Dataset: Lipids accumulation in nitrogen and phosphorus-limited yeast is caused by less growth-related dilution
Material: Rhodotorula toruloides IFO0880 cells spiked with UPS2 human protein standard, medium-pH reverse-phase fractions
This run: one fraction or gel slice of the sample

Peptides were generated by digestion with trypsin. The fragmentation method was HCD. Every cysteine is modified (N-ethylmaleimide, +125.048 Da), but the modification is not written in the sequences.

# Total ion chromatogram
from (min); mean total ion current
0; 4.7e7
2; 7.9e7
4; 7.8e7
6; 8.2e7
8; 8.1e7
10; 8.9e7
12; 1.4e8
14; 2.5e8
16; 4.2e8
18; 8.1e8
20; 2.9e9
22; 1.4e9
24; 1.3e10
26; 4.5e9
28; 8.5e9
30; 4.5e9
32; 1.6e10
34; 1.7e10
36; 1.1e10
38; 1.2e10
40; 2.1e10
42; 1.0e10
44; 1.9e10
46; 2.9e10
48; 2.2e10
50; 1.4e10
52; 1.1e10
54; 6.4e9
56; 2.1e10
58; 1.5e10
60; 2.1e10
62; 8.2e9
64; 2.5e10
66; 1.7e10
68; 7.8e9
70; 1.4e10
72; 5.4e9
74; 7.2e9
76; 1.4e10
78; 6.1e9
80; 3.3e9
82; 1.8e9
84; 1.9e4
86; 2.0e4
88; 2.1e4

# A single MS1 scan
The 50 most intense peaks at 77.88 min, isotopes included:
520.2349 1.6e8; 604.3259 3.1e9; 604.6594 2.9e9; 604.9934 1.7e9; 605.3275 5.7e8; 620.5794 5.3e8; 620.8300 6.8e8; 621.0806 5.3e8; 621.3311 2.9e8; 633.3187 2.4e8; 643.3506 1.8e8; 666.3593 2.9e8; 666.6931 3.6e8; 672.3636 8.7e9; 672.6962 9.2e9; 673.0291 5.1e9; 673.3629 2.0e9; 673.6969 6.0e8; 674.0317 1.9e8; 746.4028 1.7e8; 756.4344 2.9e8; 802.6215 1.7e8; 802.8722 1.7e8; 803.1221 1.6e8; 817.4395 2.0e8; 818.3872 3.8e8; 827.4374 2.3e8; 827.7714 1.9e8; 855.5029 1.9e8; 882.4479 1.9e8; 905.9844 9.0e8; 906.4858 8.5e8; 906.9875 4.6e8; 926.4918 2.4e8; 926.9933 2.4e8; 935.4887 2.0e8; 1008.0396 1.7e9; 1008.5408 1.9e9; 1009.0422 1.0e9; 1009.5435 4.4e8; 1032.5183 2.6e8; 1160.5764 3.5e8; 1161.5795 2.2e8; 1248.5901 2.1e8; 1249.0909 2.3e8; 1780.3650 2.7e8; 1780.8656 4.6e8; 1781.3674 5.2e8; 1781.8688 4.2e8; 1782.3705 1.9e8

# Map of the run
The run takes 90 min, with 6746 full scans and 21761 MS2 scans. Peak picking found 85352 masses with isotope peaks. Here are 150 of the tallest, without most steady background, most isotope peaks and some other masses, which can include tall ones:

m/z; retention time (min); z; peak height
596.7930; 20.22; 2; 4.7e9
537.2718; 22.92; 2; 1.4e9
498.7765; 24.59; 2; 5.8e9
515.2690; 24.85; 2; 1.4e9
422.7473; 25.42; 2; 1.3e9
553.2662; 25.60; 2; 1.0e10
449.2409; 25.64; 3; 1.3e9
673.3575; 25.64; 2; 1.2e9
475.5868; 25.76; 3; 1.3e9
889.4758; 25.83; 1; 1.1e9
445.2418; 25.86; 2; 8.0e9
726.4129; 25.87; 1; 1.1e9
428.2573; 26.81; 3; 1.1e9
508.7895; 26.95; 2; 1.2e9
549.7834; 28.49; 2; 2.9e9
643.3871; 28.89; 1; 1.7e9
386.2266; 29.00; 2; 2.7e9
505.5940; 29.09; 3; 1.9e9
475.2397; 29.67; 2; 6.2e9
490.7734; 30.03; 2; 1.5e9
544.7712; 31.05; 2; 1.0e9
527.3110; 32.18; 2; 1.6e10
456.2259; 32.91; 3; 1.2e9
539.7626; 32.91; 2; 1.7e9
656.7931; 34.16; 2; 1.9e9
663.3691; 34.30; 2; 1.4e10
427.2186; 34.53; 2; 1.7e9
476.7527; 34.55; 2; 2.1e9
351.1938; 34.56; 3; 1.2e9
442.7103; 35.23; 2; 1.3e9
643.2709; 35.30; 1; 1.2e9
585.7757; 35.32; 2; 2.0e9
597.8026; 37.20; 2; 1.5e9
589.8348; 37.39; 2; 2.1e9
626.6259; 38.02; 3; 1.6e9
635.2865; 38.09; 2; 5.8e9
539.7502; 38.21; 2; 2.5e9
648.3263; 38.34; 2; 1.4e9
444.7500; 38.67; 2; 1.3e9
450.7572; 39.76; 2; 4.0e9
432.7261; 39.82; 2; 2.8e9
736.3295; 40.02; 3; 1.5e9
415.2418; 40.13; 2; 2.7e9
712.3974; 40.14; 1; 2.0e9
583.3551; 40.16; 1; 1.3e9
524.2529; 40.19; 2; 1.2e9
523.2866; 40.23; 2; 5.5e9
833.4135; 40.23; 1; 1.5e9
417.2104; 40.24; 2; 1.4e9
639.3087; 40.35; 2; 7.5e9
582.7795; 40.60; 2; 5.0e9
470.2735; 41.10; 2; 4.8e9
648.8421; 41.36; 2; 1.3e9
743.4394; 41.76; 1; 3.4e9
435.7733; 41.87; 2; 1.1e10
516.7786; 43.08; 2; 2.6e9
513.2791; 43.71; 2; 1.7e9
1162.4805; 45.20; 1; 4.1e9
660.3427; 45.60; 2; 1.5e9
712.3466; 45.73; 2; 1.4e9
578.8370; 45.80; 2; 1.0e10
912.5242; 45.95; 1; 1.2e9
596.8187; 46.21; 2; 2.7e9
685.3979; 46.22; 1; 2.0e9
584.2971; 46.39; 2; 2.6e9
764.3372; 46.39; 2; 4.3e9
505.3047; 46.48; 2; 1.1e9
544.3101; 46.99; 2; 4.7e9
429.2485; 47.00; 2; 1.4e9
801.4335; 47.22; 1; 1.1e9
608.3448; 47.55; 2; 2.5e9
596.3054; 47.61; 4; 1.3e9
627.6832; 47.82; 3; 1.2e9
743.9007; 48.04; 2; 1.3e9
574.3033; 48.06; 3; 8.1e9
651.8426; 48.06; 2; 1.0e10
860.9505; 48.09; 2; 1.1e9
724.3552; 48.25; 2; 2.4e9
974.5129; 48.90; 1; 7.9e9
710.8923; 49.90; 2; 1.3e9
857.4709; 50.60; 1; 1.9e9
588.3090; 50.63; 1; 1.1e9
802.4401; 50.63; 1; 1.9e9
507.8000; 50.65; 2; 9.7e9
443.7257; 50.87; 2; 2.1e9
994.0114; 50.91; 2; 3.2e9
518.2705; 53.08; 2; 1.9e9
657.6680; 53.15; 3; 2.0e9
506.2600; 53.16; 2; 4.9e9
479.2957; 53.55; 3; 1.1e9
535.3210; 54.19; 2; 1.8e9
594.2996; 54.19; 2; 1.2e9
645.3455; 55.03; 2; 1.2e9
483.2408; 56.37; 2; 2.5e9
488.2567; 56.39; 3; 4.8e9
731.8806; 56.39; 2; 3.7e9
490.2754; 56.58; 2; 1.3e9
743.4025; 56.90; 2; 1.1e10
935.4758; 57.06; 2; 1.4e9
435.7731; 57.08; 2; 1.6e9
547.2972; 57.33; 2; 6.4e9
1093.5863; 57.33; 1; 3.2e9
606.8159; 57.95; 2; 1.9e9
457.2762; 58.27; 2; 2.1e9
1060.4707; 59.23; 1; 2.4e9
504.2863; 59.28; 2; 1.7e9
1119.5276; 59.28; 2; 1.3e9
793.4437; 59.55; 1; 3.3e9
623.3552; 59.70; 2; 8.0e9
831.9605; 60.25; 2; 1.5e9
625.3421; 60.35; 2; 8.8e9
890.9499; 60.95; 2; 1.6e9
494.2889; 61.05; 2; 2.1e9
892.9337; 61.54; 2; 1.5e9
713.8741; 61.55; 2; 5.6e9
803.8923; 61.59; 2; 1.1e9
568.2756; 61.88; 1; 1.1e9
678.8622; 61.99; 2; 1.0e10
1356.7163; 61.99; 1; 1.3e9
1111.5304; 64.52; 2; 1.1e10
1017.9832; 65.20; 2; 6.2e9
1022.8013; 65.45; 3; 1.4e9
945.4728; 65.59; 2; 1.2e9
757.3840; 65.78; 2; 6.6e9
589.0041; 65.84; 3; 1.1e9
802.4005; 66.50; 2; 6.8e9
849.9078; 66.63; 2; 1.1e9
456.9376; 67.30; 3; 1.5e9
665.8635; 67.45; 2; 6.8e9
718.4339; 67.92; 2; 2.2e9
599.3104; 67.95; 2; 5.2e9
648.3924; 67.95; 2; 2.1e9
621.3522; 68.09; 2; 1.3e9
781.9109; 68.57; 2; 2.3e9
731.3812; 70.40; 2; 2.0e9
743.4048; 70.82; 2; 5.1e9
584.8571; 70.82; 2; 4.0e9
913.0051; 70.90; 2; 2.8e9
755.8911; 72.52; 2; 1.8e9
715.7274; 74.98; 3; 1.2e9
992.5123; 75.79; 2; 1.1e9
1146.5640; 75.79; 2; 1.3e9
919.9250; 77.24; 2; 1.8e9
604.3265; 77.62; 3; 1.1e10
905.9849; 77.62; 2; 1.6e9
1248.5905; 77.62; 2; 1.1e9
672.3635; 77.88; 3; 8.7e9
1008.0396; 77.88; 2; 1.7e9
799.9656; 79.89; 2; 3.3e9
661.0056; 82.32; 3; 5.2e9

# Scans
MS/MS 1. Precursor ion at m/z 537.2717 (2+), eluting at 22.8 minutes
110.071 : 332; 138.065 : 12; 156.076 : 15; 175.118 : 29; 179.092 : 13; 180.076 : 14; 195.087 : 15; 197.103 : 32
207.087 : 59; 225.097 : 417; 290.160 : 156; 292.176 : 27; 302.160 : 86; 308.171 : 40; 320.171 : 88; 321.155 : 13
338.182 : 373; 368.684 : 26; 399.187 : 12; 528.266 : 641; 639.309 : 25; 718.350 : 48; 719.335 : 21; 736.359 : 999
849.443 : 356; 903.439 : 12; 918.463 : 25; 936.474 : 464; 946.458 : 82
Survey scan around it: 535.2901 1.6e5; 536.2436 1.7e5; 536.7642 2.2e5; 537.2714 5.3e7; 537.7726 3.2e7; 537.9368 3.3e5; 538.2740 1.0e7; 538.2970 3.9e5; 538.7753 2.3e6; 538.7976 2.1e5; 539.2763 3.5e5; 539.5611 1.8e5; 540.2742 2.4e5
Top hit: HSIPTAEYR
Probability correct: 0.99
From: Aminoimidazole ribonucleotide synthetase (FGENESH: predicted gene_5.449, A0A0K3CDP7)
Annotated peaks: 110.071 is imm H | 175.118 is y1 | 197.103 is a2 | 207.087 is b2-18 | 225.097 is b2 | 320.171 is b3-18 | 321.155 is y2-17 | 338.182 is b3 | 368.684 is b7^2 | 399.187 is internal-PTAE | 528.266 is p-18^2 | 639.309 is y5 | 718.350 is b7-18 | 719.335 is y6-17 | 736.359 is b7 | 849.443 is y7 | 918.463 is y8-18 | 936.474 is y8

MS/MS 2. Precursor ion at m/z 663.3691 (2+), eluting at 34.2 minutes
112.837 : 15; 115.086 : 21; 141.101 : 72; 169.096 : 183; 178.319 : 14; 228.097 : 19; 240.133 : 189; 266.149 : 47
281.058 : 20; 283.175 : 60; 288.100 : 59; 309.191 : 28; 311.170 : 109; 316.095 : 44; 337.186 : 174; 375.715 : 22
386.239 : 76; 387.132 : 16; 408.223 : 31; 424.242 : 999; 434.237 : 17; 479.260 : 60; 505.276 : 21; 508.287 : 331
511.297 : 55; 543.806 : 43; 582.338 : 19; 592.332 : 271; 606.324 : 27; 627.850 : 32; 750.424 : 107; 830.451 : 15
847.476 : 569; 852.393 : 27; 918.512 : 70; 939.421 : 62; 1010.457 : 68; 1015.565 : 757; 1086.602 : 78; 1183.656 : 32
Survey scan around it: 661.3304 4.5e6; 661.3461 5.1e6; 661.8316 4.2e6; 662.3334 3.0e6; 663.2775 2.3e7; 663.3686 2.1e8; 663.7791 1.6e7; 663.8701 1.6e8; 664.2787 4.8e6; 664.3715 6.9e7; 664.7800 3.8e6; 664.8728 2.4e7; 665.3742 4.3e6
Top hit: AAPAPAPPAAPAPAR
Probability correct: 0.99
From: BY PROTMAP: gi|472583004|gb|EMS20666.1| Hyaluronan/mRNA-binding protein [Rhodosporidium toruloides NP11] gi|647396661|emb|CDR39100.1| RHTO0S04e01288g1_1 [Rhodosporidium toruloides] (FGENESH: predicted gene_9.307, A0A0K3CKW4)
Annotated peaks: 115.086 is a2 | 141.101 is internal-AP-28 | 169.096 is internal-AP | 240.133 is b3 | 266.149 is internal-PAP | 283.175 is a4 | 311.170 is b4 | 337.186 is internal-APAP | 375.715 is y8^2 | 408.223 is b5 | 424.242 is y9^2 | 434.237 is internal-PAPAP | 479.260 is b6 | 505.276 is internal-PAPPAA | 508.287 is y11^2 | 511.297 is y5 | 543.806 is y12^2 | 582.338 is y6 | 592.332 is y13^2 | 627.850 is y14^2 | 750.424 is y8 | 830.451 is y9-17 | 847.476 is y9 | 918.512 is y10 | 1015.565 is y11 | 1086.602 is y12 | 1183.656 is y13

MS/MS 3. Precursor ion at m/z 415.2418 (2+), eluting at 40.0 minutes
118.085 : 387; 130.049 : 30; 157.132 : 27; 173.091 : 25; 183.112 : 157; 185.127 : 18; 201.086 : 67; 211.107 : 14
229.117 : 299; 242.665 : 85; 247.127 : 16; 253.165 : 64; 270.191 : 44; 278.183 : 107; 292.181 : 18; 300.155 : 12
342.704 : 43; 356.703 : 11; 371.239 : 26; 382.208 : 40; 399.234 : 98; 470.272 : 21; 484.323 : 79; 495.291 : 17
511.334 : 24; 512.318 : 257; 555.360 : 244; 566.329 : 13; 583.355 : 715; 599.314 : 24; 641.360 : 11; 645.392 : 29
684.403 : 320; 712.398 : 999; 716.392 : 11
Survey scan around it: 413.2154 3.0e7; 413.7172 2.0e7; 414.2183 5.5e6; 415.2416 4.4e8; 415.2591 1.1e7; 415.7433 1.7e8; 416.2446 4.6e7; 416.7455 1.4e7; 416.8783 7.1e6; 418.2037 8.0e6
Top hit: IREIAEV
Probability correct: 0.70
Lower-ranked matches: LRELAEV [0.25]
From: BY PROTMAP: gi|342320351|gb|EGU12292.1| putative Tubulin binding protein [Rhodotorula glutinis ATCC 204091] (FGENESH: predicted gene_18.55, A0A0K3CRB4)
Annotated peaks under the best match: 118.085 is y1 | 157.132 is internal-IA-28 | 173.091 is internal-AE-28 | 185.127 is internal-IA | 201.086 is internal-AE | 229.117 is y2-18 | 247.127 is y2 | 253.165 is b2-17 | 270.191 is b2 | 292.181 is b5^2 | 300.155 is y3-18 | 356.703 is b6^2 | 371.239 is a3 | 382.208 is b3-17 | 399.234 is b3 | 470.272 is internal-REIA | 484.323 is a4 | 495.291 is b4-17 | 512.318 is b4 | 555.360 is a5 | 566.329 is b5-17 | 583.355 is b5 | 684.403 is a6 | 712.398 is b6 | 716.392 is y6

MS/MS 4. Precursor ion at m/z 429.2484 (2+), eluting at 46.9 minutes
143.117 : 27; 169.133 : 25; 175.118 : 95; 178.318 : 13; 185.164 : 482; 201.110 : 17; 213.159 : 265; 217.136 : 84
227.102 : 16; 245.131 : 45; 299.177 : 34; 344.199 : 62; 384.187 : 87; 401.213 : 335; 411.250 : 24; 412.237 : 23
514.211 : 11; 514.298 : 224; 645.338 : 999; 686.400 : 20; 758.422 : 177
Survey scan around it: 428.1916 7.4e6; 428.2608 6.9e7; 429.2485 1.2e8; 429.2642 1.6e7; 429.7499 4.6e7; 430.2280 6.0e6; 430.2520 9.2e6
Top hit: VLMIPER
Probability correct: 0.99
From: Glutamate dehydrogenase (AAT19DRAFT_12248, A0A2T0AFQ8)
Annotated peaks: 175.118 is y1 | 185.164 is a2 | 213.159 is b2 | 217.136 is internal-LM-28 | 227.102 is internal-PE | 245.131 is internal-LM | 344.199 is b3 | 384.187 is y3-17 | 401.213 is y3 | 514.298 is y4 | 645.338 is y5 | 758.422 is y6

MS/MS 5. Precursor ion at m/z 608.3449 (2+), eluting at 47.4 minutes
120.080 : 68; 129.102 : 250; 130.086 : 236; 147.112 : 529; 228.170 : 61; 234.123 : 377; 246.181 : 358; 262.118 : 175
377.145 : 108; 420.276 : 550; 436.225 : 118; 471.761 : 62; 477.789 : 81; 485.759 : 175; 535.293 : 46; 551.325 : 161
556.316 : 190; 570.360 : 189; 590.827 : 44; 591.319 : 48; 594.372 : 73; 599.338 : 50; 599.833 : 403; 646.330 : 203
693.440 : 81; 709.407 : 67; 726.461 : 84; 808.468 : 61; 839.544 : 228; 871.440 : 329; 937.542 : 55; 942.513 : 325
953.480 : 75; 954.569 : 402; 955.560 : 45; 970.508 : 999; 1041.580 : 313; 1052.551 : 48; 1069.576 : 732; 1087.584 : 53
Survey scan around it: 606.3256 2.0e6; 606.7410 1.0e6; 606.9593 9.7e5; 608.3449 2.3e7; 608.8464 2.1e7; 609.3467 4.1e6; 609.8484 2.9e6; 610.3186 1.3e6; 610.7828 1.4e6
Top hit: NFDLRPGAVVK
Probability correct: 0.99
From: S-adenosylmethionine synthase (AAT19DRAFT_13771, A0A2T0A9U3)
Annotated peaks: 120.080 is imm F | 129.102 is y1-18 | 130.086 is y1-17 | 147.112 is y1 | 228.170 is y2-18 | 234.123 is a2 | 246.181 is y2 | 262.118 is b2 | 377.145 is b3 | 420.276 is y8^2 | 436.225 is b8^2 | 477.789 is y9^2 | 485.759 is b9^2 | 535.293 is b10^2 | 551.325 is y10^2 | 570.360 is y6 | 599.338 is p-18^2 | 599.833 is p-17^2 | 646.330 is b5 | 726.461 is y7 | 839.544 is y8 | 871.440 is b8 | 937.542 is y9-17 | 942.513 is a9 | 953.480 is b9-17 | 954.569 is y9 | 970.508 is b9 | 1041.580 is a10 | 1052.551 is b10-17 | 1069.576 is b10

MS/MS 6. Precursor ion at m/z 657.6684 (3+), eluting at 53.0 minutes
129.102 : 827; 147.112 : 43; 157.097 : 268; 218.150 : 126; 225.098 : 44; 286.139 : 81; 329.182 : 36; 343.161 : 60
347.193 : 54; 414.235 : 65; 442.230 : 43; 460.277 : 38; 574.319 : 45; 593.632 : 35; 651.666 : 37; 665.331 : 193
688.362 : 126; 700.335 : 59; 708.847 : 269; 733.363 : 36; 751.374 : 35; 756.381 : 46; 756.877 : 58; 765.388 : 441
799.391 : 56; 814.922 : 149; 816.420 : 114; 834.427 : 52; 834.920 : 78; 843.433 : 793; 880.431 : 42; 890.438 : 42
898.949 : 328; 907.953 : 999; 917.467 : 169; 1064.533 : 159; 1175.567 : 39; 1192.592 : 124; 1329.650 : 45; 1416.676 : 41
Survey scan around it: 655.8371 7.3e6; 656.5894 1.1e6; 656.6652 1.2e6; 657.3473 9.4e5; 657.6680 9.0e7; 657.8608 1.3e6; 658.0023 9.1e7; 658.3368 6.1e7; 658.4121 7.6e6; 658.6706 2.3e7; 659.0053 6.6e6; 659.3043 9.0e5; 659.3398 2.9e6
Top hit: GVEGVLSHQFTQNNLEAK
Probability correct: 0.99
From: RHTO0S03e05490g1_1 (RHTO0S_03e05490g, A0A061AS41)
Annotated peaks: 129.102 is a2 | 147.112 is y1 | 157.097 is b2 | 218.150 is y2 | 225.098 is internal-SH | 286.139 is b3 | 329.182 is y3-18 | 343.161 is b4 | 347.193 is y3 | 414.235 is a5 | 442.230 is b5 | 460.277 is y4 | 574.319 is y5 | 651.666 is p-18^3 | 665.331 is y11^2 | 688.362 is y6 | 700.335 is y12-17^2 | 708.847 is y12^2 | 756.381 is y13-18^2 | 756.877 is y13-17^2 | 765.388 is y13^2 | 799.391 is y7-17 | 814.922 is y14^2 | 816.420 is y7 | 834.427 is y15-18^2 | 834.920 is y15-17^2 | 843.433 is y15^2 | 890.438 is b9-17 | 898.949 is y16-18^2 | 907.953 is y16^2 | 917.467 is y8 | 1064.533 is y9 | 1175.567 is y10-17 | 1192.592 is y10 | 1329.650 is y11 | 1416.676 is y12

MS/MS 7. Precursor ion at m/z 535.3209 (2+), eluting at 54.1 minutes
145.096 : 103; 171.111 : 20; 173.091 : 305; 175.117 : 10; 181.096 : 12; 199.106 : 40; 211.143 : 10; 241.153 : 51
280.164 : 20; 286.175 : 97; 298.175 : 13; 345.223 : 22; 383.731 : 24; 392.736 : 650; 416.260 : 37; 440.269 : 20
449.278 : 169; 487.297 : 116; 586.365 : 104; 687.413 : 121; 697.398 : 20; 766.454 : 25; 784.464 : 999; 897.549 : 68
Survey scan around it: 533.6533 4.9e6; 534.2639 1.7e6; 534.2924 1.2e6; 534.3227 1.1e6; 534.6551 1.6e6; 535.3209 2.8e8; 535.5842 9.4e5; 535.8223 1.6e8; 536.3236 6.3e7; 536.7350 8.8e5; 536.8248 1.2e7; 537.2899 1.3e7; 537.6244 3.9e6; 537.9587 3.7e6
Top hit: TALPTVAAGLR
Probability correct: 0.99
From: FGENESH: predicted gene_16.44 protein (FGENESH: predicted gene_16.44, A0A0K3CR26)
Annotated peaks: 145.096 is a2 | 171.111 is internal-VA | 173.091 is b2 | 175.117 is y1 | 181.096 is internal-PT-18 | 199.106 is internal-PT | 211.143 is internal-LP | 280.164 is internal-PTV-18 | 286.175 is b3 | 298.175 is internal-PTV | 345.223 is y3 | 383.731 is y8-18^2 | 392.736 is y8^2 | 416.260 is y4 | 440.269 is y9-18^2 | 449.278 is y9^2 | 487.297 is y5 | 586.365 is y6 | 687.413 is y7 | 766.454 is y8-18 | 784.464 is y8 | 897.549 is y9

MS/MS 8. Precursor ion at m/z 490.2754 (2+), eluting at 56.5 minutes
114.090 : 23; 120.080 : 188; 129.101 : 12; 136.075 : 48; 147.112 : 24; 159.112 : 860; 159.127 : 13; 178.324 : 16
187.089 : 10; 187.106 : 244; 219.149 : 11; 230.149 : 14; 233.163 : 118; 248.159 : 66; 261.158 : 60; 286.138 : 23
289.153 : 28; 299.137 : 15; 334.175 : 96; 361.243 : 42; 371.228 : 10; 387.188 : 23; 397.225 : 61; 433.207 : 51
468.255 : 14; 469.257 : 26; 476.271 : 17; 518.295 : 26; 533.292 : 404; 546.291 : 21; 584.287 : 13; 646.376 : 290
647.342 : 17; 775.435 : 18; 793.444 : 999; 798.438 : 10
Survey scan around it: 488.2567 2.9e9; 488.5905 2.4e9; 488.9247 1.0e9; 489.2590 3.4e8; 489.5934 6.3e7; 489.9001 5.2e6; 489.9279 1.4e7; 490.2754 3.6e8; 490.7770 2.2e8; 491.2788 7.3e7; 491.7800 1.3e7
Top hit: SVFLGDITK
Probability correct: 0.99
From: 6-phosphogluconate dehydrogenase, decarboxylating (AAT19DRAFT_15167, A0A2T0A6H7)
Annotated peaks: 120.080 is imm F | 129.101 is y1-18 | 147.112 is y1 | 159.112 is a2 | 187.106 is b2 | 230.149 is y2-18 | 233.163 is internal-FL-28 | 248.159 is y2 | 261.158 is internal-FL | 286.138 is internal-LGD | 334.175 is b3 | 361.243 is y3 | 387.188 is internal-GDIT | 397.225 is y7^2 | 433.207 is internal-FLGD | 476.271 is y4 | 533.292 is y5 | 646.376 is y6 | 775.435 is y7-18 | 793.444 is y7

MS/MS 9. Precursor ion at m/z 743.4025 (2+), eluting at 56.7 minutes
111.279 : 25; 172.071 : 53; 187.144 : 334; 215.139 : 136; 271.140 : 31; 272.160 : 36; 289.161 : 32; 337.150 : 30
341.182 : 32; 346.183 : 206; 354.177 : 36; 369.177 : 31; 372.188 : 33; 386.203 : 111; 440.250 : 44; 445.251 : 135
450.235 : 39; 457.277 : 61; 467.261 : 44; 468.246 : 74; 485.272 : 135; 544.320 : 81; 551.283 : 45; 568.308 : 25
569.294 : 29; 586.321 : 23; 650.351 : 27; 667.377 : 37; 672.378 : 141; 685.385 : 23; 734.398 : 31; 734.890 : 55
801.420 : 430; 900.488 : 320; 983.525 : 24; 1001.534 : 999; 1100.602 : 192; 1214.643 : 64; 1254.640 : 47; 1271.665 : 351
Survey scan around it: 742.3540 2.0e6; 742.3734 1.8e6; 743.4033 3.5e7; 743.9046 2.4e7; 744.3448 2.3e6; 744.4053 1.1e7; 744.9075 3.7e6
Top hit: TLGNVTVEQVVGGGR
Probability correct: 0.99
From: Citrate synthase (RHTO0S_29e00408g, A0A061BRH6)
Annotated peaks: 172.071 is internal-GN | 187.144 is a2 | 215.139 is b2 | 271.140 is internal-GNV | 272.160 is b3 | 289.161 is y3 | 346.183 is y4 | 369.177 is b4-17 | 372.188 is internal-GNVT | 386.203 is b4 | 445.251 is y5 | 457.277 is a5 | 467.261 is b5-18 | 468.246 is b5-17 | 485.272 is b5 | 544.320 is y6 | 568.308 is b6-18 | 569.294 is b6-17 | 586.321 is b6 | 667.377 is b7-18 | 672.378 is y7 | 685.385 is b7 | 734.398 is p-18^2 | 734.890 is p-17^2 | 801.420 is y8 | 900.488 is y9 | 983.525 is y10-18 | 1001.534 is y10 | 1100.602 is y11 | 1214.643 is y12 | 1254.640 is y13-17 | 1271.665 is y13

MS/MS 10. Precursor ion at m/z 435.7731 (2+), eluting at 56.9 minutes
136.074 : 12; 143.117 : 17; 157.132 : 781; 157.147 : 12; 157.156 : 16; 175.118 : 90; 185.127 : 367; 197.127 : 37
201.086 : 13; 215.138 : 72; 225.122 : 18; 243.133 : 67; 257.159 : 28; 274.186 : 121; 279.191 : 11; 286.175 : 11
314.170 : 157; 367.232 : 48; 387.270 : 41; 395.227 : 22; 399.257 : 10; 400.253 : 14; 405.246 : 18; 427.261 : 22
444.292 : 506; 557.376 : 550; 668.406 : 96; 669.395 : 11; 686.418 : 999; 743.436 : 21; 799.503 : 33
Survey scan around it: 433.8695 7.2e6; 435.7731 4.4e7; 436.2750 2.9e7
Top hit: ALELGIVR
Probability correct: 0.99
From: Pyruvate kinase (FGENESH: predicted gene_3.225, A0A0K3CAL1)
Annotated peaks: 157.132 is a2 | 175.118 is y1 | 185.127 is b2 | 215.138 is internal-LE-28 | 225.122 is internal-LE-18 | 243.133 is internal-LE | 257.159 is y2-17 | 274.186 is y2 | 279.191 is y5^2 | 286.175 is a3 | 314.170 is b3 | 387.270 is y3 | 400.253 is y7^2 | 444.292 is y4 | 557.376 is y5 | 668.406 is y6-18 | 669.395 is y6-17 | 686.418 is y6 | 799.503 is y7

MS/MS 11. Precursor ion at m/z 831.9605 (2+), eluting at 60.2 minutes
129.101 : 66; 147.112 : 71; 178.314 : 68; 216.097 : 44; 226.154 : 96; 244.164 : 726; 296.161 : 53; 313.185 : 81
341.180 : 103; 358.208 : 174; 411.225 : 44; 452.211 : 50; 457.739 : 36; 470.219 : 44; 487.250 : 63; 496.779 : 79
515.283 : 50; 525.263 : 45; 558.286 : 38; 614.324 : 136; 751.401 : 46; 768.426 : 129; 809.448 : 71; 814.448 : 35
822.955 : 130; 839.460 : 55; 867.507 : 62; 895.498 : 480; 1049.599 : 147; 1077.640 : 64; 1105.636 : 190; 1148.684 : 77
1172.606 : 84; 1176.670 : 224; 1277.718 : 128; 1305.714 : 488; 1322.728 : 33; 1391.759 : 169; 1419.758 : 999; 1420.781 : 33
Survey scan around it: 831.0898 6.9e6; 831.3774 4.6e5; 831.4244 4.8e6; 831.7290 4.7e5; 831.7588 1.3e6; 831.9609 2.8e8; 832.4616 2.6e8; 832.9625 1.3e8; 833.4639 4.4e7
Top hit: [+42.0106]-SSQLRPLAPLAENPK
Probability correct: 0.99
From: Ribose-5-phosphate isomerase (FGENESH: predicted gene_3.472, A0A0K3CC83)
Annotated peaks: 129.101 is y1-18 | 147.112 is y1 | 216.097 is internal-SQ | 226.154 is y2-18 | 244.164 is y2 | 341.180 is y3-17 | 358.208 is y3 | 411.225 is y8-18^2 | 470.219 is y4-17 | 487.250 is y4 | 496.779 is b9^2 | 525.263 is internal-PLAEN | 558.286 is y5 | 614.324 is b5 | 751.401 is y7-17 | 768.426 is y7 | 822.955 is p-18^2 | 839.460 is y8 | 867.507 is a8 | 895.498 is b8 | 1049.599 is y10 | 1077.640 is a10 | 1105.636 is b10 | 1176.670 is b11 | 1277.718 is a12 | 1305.714 is b12 | 1391.759 is a13 | 1419.758 is b13

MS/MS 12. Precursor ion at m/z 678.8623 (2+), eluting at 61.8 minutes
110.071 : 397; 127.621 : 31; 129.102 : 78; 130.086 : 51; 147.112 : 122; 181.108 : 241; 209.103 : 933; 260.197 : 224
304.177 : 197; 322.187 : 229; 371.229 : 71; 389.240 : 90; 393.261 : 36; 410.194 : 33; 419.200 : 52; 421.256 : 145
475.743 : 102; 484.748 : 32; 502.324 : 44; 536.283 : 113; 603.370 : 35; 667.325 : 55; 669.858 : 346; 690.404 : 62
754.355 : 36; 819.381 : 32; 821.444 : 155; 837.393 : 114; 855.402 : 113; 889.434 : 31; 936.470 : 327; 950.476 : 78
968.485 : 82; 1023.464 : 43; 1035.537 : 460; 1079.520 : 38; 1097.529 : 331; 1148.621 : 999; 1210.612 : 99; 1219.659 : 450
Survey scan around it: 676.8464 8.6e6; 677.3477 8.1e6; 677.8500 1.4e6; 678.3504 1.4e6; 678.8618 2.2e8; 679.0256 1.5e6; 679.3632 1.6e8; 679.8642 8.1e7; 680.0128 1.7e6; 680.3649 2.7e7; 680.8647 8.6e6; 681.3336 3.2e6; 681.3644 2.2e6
Top hit: HALVDMSTIELK
Probability correct: 0.99
From: Plasma membrane ATPase (FGENESH: predicted gene_4.96, A0A0K3C9M6)
Annotated peaks: 110.071 is imm H | 129.102 is y1-18 | 130.086 is y1-17 | 147.112 is y1 | 181.108 is a2 | 209.103 is b2 | 260.197 is y2 | 304.177 is b3-18 | 322.187 is b3 | 371.229 is y3-18 | 389.240 is y3 | 393.261 is a4 | 419.200 is b8-18^2 | 421.256 is b4 | 475.743 is b9-18^2 | 484.748 is b9^2 | 502.324 is y4 | 536.283 is b5 | 603.370 is y5 | 667.325 is b6 | 669.858 is p-18^2 | 690.404 is y6 | 754.355 is b7 | 821.444 is y7 | 837.393 is b8-18 | 855.402 is b8 | 936.470 is y8 | 950.476 is b9-18 | 968.485 is b9 | 1035.537 is y9 | 1079.520 is b10-18 | 1097.529 is b10 | 1148.621 is y10 | 1210.612 is b11 | 1219.659 is y11

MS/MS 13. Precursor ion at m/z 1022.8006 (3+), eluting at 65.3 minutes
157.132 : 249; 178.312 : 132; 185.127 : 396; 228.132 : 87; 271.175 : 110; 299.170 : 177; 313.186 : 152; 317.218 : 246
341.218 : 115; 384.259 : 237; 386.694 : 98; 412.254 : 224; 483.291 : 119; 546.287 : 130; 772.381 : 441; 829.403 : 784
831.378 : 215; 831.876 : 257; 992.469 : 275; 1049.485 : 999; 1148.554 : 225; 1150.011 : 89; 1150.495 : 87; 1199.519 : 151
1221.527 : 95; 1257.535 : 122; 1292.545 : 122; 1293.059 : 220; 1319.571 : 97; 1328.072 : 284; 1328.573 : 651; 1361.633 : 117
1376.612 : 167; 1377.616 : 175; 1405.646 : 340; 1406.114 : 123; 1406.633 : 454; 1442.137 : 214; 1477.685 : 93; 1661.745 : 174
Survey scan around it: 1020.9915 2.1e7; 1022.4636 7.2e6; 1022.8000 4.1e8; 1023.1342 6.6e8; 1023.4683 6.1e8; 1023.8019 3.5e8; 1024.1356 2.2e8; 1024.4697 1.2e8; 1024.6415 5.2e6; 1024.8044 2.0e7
Top hit: LAAGVAADVGHCNTPSTCVGYGPENDGLK
Probability correct: 0.99
From: malate dehydrogenase (FGENESH: predicted gene_15.109, A0A0K3CQJ5)
Annotated peaks: 157.132 is a2 | 185.127 is b2 | 228.132 is internal-AGV | 299.170 is internal-AAGV | 313.186 is b4 | 317.218 is y3 | 384.259 is a5 | 386.694 is y7^2 | 412.254 is b5 | 483.291 is b6 | 546.287 is y5 | 772.381 is y7 | 829.403 is y8 | 831.378 is y15^2 | 831.876 is y15^2 M+1 | 992.469 is y9 | 1049.485 is y10 | 1148.554 is y11 | 1199.519 is y21^2 | 1292.545 is y23^2 | 1319.571 is y24-17^2 | 1328.072 is y24^2 | 1328.573 is y24^2 M+1 | 1376.612 is y12 | 1377.616 is y25^2 | 1405.646 is b14 | 1406.114 is y26^2 | 1661.745 is y15

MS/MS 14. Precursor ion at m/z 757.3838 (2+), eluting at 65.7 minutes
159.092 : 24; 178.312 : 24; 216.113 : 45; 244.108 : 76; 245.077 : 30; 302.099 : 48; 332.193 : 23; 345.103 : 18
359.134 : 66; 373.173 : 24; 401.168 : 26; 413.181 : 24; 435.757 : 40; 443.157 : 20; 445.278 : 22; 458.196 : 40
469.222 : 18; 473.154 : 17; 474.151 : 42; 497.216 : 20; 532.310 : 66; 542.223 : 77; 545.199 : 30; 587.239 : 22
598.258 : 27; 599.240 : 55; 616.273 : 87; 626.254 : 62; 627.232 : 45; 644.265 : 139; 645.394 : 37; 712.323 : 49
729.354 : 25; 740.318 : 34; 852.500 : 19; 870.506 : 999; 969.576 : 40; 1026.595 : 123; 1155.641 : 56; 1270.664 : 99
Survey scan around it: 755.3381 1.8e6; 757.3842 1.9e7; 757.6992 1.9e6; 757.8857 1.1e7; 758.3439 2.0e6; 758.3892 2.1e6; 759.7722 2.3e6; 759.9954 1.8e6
Top hit: GWDEGVPQLSLGQK
Probability correct: 0.99
From: peptidylprolyl isomerase (AAT19DRAFT_13362, A0A061B4V9)
Annotated peaks: 159.092 is imm W | 216.113 is a2 | 244.108 is b2 | 245.077 is internal-DE | 302.099 is internal-DEG | 332.193 is y3 | 359.134 is b3 | 401.168 is internal-DEGV | 435.757 is y8^2 | 445.278 is y4 | 532.310 is y5 | 545.199 is b5 | 616.273 is a6 | 626.254 is b6-18 | 644.265 is b6 | 645.394 is y6 | 852.500 is y8-18 | 870.506 is y8 | 969.576 is y9 | 1026.595 is y10 | 1155.641 is y11 | 1270.664 is y12

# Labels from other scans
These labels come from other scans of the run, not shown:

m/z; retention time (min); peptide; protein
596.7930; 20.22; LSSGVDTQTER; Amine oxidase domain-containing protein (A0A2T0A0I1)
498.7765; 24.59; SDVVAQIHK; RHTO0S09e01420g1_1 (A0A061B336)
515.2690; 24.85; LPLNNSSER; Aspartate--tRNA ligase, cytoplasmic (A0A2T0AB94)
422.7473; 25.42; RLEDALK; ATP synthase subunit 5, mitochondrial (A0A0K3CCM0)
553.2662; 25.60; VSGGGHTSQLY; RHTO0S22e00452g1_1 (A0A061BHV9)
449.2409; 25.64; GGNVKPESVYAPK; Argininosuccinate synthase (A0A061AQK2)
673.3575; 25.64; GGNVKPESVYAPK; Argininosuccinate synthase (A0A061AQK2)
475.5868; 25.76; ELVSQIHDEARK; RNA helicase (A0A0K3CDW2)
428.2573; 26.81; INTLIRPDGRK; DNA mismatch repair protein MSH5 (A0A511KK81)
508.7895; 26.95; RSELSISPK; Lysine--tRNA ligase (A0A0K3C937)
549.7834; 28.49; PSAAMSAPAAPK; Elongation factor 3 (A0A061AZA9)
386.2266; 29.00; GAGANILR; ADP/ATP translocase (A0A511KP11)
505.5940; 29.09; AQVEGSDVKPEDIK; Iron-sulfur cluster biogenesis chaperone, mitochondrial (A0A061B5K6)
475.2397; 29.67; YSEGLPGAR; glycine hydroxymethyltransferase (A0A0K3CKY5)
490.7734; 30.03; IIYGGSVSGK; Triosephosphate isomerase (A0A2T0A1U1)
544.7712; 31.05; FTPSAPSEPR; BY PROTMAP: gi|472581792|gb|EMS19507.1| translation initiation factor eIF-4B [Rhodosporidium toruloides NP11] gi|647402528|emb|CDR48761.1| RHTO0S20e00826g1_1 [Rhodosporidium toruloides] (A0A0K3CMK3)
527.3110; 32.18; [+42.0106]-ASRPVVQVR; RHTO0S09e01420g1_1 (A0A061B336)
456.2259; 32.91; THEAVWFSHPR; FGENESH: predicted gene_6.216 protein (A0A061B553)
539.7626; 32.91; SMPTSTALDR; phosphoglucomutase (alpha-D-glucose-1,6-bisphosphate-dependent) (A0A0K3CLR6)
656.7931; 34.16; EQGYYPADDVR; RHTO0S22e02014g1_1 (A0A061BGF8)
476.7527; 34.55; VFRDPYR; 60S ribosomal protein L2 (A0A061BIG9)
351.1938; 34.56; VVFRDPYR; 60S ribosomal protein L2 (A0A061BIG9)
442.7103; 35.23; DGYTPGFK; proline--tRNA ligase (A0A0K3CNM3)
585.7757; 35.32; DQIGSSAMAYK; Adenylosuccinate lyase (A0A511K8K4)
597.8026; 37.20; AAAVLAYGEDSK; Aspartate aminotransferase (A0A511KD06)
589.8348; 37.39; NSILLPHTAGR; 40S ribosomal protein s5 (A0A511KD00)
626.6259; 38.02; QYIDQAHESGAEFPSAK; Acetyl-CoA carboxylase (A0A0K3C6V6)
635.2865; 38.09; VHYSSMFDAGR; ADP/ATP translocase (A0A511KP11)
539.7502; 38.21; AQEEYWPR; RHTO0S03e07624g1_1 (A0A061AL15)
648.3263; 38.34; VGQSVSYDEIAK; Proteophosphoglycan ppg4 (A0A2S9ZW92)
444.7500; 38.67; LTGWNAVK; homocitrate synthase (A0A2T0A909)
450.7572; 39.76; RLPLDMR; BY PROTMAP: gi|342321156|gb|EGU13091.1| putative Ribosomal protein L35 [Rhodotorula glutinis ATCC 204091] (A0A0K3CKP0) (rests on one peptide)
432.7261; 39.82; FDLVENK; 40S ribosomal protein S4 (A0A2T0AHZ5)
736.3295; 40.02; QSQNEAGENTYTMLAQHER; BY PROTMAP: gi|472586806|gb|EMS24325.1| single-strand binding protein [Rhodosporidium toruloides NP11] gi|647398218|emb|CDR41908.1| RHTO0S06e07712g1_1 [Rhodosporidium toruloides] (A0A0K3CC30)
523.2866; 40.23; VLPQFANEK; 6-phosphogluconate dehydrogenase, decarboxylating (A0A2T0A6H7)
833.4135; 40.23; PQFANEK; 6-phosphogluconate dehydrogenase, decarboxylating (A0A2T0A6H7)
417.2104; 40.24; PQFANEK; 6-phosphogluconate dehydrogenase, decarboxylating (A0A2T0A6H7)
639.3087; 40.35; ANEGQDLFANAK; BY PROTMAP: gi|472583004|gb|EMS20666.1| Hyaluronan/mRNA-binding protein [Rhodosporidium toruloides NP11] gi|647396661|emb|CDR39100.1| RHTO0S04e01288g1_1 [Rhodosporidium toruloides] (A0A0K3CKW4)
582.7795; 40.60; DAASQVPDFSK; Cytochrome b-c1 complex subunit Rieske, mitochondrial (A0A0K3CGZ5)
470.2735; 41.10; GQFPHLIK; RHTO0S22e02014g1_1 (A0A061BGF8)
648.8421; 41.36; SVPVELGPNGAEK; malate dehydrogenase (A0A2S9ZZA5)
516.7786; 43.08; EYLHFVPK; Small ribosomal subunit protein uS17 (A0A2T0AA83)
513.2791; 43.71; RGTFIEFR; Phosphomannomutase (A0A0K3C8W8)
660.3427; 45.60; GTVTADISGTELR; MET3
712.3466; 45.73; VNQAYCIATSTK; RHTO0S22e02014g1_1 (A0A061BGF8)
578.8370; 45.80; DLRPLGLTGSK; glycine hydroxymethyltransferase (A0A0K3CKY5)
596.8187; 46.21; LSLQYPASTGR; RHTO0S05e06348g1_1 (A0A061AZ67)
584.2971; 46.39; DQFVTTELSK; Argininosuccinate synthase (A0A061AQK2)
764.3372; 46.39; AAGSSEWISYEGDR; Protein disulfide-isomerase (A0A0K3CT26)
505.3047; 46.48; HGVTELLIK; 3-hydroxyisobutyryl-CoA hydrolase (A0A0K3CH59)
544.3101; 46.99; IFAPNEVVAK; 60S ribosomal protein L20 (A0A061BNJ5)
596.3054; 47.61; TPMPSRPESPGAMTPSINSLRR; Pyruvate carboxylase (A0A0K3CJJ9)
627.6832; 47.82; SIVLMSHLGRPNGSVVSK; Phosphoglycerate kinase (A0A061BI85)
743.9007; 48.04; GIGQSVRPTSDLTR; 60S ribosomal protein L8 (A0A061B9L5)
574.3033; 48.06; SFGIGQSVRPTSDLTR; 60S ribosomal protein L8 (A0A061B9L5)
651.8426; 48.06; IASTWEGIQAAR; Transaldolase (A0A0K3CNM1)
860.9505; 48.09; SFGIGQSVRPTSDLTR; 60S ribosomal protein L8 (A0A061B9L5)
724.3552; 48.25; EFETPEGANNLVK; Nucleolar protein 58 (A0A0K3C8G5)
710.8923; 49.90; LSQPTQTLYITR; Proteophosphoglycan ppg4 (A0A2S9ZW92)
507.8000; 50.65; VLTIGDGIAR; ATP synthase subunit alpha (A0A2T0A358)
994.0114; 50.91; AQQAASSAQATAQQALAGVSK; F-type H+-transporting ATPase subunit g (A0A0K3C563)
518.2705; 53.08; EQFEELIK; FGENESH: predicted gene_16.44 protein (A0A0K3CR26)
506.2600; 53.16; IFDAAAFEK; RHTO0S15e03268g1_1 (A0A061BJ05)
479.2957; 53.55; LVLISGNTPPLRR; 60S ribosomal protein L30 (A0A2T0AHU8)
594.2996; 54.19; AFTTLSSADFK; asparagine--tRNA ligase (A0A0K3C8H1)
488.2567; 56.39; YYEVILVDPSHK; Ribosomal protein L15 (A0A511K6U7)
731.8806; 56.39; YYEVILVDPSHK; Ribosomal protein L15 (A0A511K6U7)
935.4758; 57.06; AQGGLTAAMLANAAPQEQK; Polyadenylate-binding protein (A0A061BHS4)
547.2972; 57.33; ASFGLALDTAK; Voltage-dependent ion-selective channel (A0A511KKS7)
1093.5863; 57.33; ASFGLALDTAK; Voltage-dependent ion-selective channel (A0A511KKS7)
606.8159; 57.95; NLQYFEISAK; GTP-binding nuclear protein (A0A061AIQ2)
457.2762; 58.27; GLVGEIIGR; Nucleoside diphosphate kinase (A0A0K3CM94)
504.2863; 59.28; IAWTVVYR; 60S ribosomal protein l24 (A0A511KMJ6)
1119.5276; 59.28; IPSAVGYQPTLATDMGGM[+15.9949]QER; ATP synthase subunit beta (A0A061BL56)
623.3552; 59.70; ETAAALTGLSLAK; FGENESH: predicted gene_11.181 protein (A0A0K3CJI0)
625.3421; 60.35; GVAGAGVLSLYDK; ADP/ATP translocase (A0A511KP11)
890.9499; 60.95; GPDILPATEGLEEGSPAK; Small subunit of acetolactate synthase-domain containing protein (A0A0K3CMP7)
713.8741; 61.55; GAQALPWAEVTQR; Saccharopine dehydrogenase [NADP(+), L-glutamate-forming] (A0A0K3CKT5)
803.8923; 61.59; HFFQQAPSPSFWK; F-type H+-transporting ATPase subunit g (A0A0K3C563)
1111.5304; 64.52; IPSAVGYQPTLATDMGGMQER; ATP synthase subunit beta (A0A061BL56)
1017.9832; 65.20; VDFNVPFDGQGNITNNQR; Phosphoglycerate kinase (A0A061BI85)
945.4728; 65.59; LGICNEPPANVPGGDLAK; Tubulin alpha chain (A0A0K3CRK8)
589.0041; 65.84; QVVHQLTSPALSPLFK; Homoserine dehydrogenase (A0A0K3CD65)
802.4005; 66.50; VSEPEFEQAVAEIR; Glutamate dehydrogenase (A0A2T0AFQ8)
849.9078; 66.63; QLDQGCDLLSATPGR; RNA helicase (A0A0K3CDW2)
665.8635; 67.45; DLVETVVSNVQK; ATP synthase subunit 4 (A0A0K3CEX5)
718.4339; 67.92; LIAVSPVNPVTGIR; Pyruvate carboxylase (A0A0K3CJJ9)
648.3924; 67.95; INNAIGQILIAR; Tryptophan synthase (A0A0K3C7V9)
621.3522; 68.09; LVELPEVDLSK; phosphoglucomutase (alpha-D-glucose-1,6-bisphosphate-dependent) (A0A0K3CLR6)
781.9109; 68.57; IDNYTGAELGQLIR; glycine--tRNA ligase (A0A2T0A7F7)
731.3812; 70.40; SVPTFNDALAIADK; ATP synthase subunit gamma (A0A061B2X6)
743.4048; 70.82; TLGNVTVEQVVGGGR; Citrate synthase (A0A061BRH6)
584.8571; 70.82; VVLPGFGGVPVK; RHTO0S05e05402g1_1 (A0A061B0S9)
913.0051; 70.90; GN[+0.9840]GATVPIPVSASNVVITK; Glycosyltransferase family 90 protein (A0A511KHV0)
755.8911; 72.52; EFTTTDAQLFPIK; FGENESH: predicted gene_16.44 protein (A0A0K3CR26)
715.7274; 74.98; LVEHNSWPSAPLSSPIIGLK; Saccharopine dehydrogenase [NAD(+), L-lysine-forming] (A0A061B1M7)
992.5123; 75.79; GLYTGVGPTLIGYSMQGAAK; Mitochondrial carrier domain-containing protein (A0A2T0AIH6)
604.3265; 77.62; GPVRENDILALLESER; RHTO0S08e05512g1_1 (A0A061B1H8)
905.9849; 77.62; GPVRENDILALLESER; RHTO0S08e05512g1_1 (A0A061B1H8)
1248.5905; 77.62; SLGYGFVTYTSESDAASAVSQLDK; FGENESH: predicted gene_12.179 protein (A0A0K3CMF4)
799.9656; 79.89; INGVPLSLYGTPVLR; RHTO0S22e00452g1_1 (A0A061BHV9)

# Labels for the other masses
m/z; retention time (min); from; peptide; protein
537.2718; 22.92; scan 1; HSIPTAEYR; Aminoimidazole ribonucleotide synthetase (A0A0K3CDP7)
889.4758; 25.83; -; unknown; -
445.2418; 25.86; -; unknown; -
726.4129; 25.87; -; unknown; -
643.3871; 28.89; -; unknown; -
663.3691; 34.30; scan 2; AAPAPAPPAAPAPAR; BY PROTMAP: gi|472583004|gb|EMS20666.1| Hyaluronan/mRNA-binding protein [Rhodosporidium toruloides NP11] gi|647396661|emb|CDR39100.1| RHTO0S04e01288g1_1 [Rhodosporidium toruloides] (A0A0K3CKW4)
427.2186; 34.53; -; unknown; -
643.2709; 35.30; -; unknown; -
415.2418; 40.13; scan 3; IREIAEV (I or L uncertain); BY PROTMAP: gi|342320351|gb|EGU12292.1| putative Tubulin binding protein [Rhodotorula glutinis ATCC 204091] (A0A0K3CRB4)
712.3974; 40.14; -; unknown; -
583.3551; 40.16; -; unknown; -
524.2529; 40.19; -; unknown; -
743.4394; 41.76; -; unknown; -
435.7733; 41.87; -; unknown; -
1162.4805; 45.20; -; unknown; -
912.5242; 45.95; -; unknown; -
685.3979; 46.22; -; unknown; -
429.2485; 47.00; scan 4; VLMIPER; Glutamate dehydrogenase (A0A2T0AFQ8)
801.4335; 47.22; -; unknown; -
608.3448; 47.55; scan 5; NFDLRPGAVVK; S-adenosylmethionine synthase (A0A2T0A9U3)
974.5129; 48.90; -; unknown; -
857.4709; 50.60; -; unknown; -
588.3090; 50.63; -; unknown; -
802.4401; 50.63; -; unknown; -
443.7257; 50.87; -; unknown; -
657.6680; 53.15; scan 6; GVEGVLSHQFTQNNLEAK; RHTO0S03e05490g1_1 (A0A061AS41)
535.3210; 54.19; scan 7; TALPTVAAGLR; FGENESH: predicted gene_16.44 protein (A0A0K3CR26)
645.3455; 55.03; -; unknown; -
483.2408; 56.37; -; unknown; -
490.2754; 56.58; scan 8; SVFLGDITK; 6-phosphogluconate dehydrogenase, decarboxylating (A0A2T0A6H7)
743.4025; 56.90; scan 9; TLGNVTVEQVVGGGR; Citrate synthase (A0A061BRH6)
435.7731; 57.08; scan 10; ALELGIVR; Pyruvate kinase (A0A0K3CAL1)
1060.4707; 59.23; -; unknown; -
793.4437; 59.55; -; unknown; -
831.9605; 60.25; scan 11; [+42.0106]-SSQLRPLAPLAENPK; Ribose-5-phosphate isomerase (A0A0K3CC83)
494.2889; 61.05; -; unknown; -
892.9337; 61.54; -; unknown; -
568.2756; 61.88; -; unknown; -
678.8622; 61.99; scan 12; HALVDMSTIELK; Plasma membrane ATPase (A0A0K3C9M6)
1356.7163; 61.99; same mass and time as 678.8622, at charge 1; HALVDMSTIELK; Plasma membrane ATPase (A0A0K3C9M6)
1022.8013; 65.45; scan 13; LAAGVAADVGHCNTPSTCVGYGPENDGLK; malate dehydrogenase (A0A0K3CQJ5)
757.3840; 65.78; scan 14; GWDEGVPQLSLGQK; peptidylprolyl isomerase (A0A061B4V9)
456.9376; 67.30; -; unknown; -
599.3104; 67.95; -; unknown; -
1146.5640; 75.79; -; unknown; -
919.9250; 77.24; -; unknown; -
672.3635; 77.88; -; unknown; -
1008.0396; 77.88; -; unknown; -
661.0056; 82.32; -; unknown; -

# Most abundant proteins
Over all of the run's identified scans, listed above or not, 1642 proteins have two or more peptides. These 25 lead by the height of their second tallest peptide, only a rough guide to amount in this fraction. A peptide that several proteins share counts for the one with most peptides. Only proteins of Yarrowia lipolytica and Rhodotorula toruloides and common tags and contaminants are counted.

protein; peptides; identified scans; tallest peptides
BY PROTMAP: gi|472583004|gb|EMS20666.1| Hyaluronan/mRNA-binding protein [Rhodosporidium toruloides NP11] gi|647396661|emb|CDR39100.1| RHTO0S04e01288g1_1 [Rhodosporidium toruloides] (FGENESH: predicted gene_9.307, A0A0K3CKW4); 11; 19; 1.4e10 7.5e9 4.7e8
glycine hydroxymethyltransferase (FGENESH: predicted gene_10.321, A0A0K3CKY5); 13; 29; 1.0e10 6.2e9 1.7e8
ADP/ATP translocase (Rt10032_c19g6129, A0A511KP11); 17; 96; 8.8e9 5.8e9 2.7e9
RHTO0S09e01420g1_1 (RHTO0S_09e01420g, A0A061B336); 14; 26; 1.6e10 5.8e9 2.0e8
ATP synthase subunit alpha (AAT19DRAFT_16359, A0A2T0A358); 18; 43; 9.7e9 3.6e9 1.4e8
RHTO0S22e00452g1_1 (RHTO0S_22e00452g, A0A061BHV9); 8; 17; 1.0e10 3.3e9 2.9e8
RHTO0S22e02014g1_1 (RHTO0S_22e02014g, A0A061BGF8); 8; 17; 4.8e9 1.9e9 1.4e9
FGENESH: predicted gene_16.44 protein (FGENESH: predicted gene_16.44, A0A0K3CR26); 12; 19; 1.9e9 1.8e9 1.8e9
Glutamate dehydrogenase (AAT19DRAFT_12248, A0A2T0AFQ8); 11; 45; 6.8e9 1.4e9 5.9e8
6-phosphogluconate dehydrogenase, decarboxylating (AAT19DRAFT_15167, A0A2T0A6H7); 25; 38; 5.5e9 1.4e9 1.3e9
Pyruvate carboxylase (FGENESH: predicted gene_9.320, A0A0K3CJJ9); 20; 35; 2.2e9 1.3e9 1.0e9
phosphoglucomutase (alpha-D-glucose-1,6-bisphosphate-dependent) (FGENESH: predicted gene_11.240, A0A0K3CLR6); 19; 32; 1.7e9 1.3e9 7.7e8
Argininosuccinate synthase (RHTO0S_04e10814g, A0A061AQK2); 10; 20; 2.6e9 1.3e9 2.1e8
60S ribosomal protein L8 (RHTO0S_09e06436g, A0A061B9L5); 7; 18; 8.1e9 1.3e9 7.5e8
Proteophosphoglycan ppg4 (AAT19DRAFT_11672, A0A2S9ZW92); 5; 9; 1.4e9 1.3e9 1.1e7
Phosphoglycerate kinase (FGENESH: predicted gene_8.31, A0A061BI85); 14; 45; 6.2e9 1.2e9 2.7e8
60S ribosomal protein L2 (FGENESH: predicted gene_1.22, A0A061BIG9); 12; 26; 2.1e9 1.2e9 2.3e8
RNA helicase (FGENESH: predicted gene_2.381, A0A0K3CDW2); 17; 35; 1.3e9 1.1e9 8.0e8
F-type H+-transporting ATPase subunit g (FGENESH: predicted gene_1.635, A0A0K3C563); 3; 17; 3.2e9 1.1e9 3.4e7
Nucleoside diphosphate kinase (FGENESH: predicted gene_7.522, A0A0K3CM94); 7; 12; 2.1e9 1.0e9 3.7e8
proline--tRNA ligase (FGENESH: predicted gene_16.126, A0A0K3CNM3); 12; 48; 1.3e9 9.7e8 1.6e8
ATP synthase subunit 4 (FGENESH: predicted gene_6.276, A0A0K3CEX5); 10; 20; 6.8e9 9.6e8 7.2e8
Pyruvate dehydrogenase E1 component subunit alpha (RHTO0S_18e00540g, A0A061BKJ2); 11; 32; 9.4e8 9.2e8 5.1e8
Elongation factor 1-alpha (AAT19DRAFT_12693, A0A2T0AH02); 30; 125; 1.9e10 8.4e8 4.4e8
BY PROTMAP: gi|472586130|gb|EMS23658.1| homoisocitrate dehydrogenase [Rhodosporidium toruloides NP11] gi|647397786|emb|CDR41047.1| RHTO0S05e11166g1_1 [Rhodosporidium toruloides] (FGENESH: predicted gene_12.323, A0A0K3CNQ1); 5; 10; 9.0e8 8.0e8 3.2e7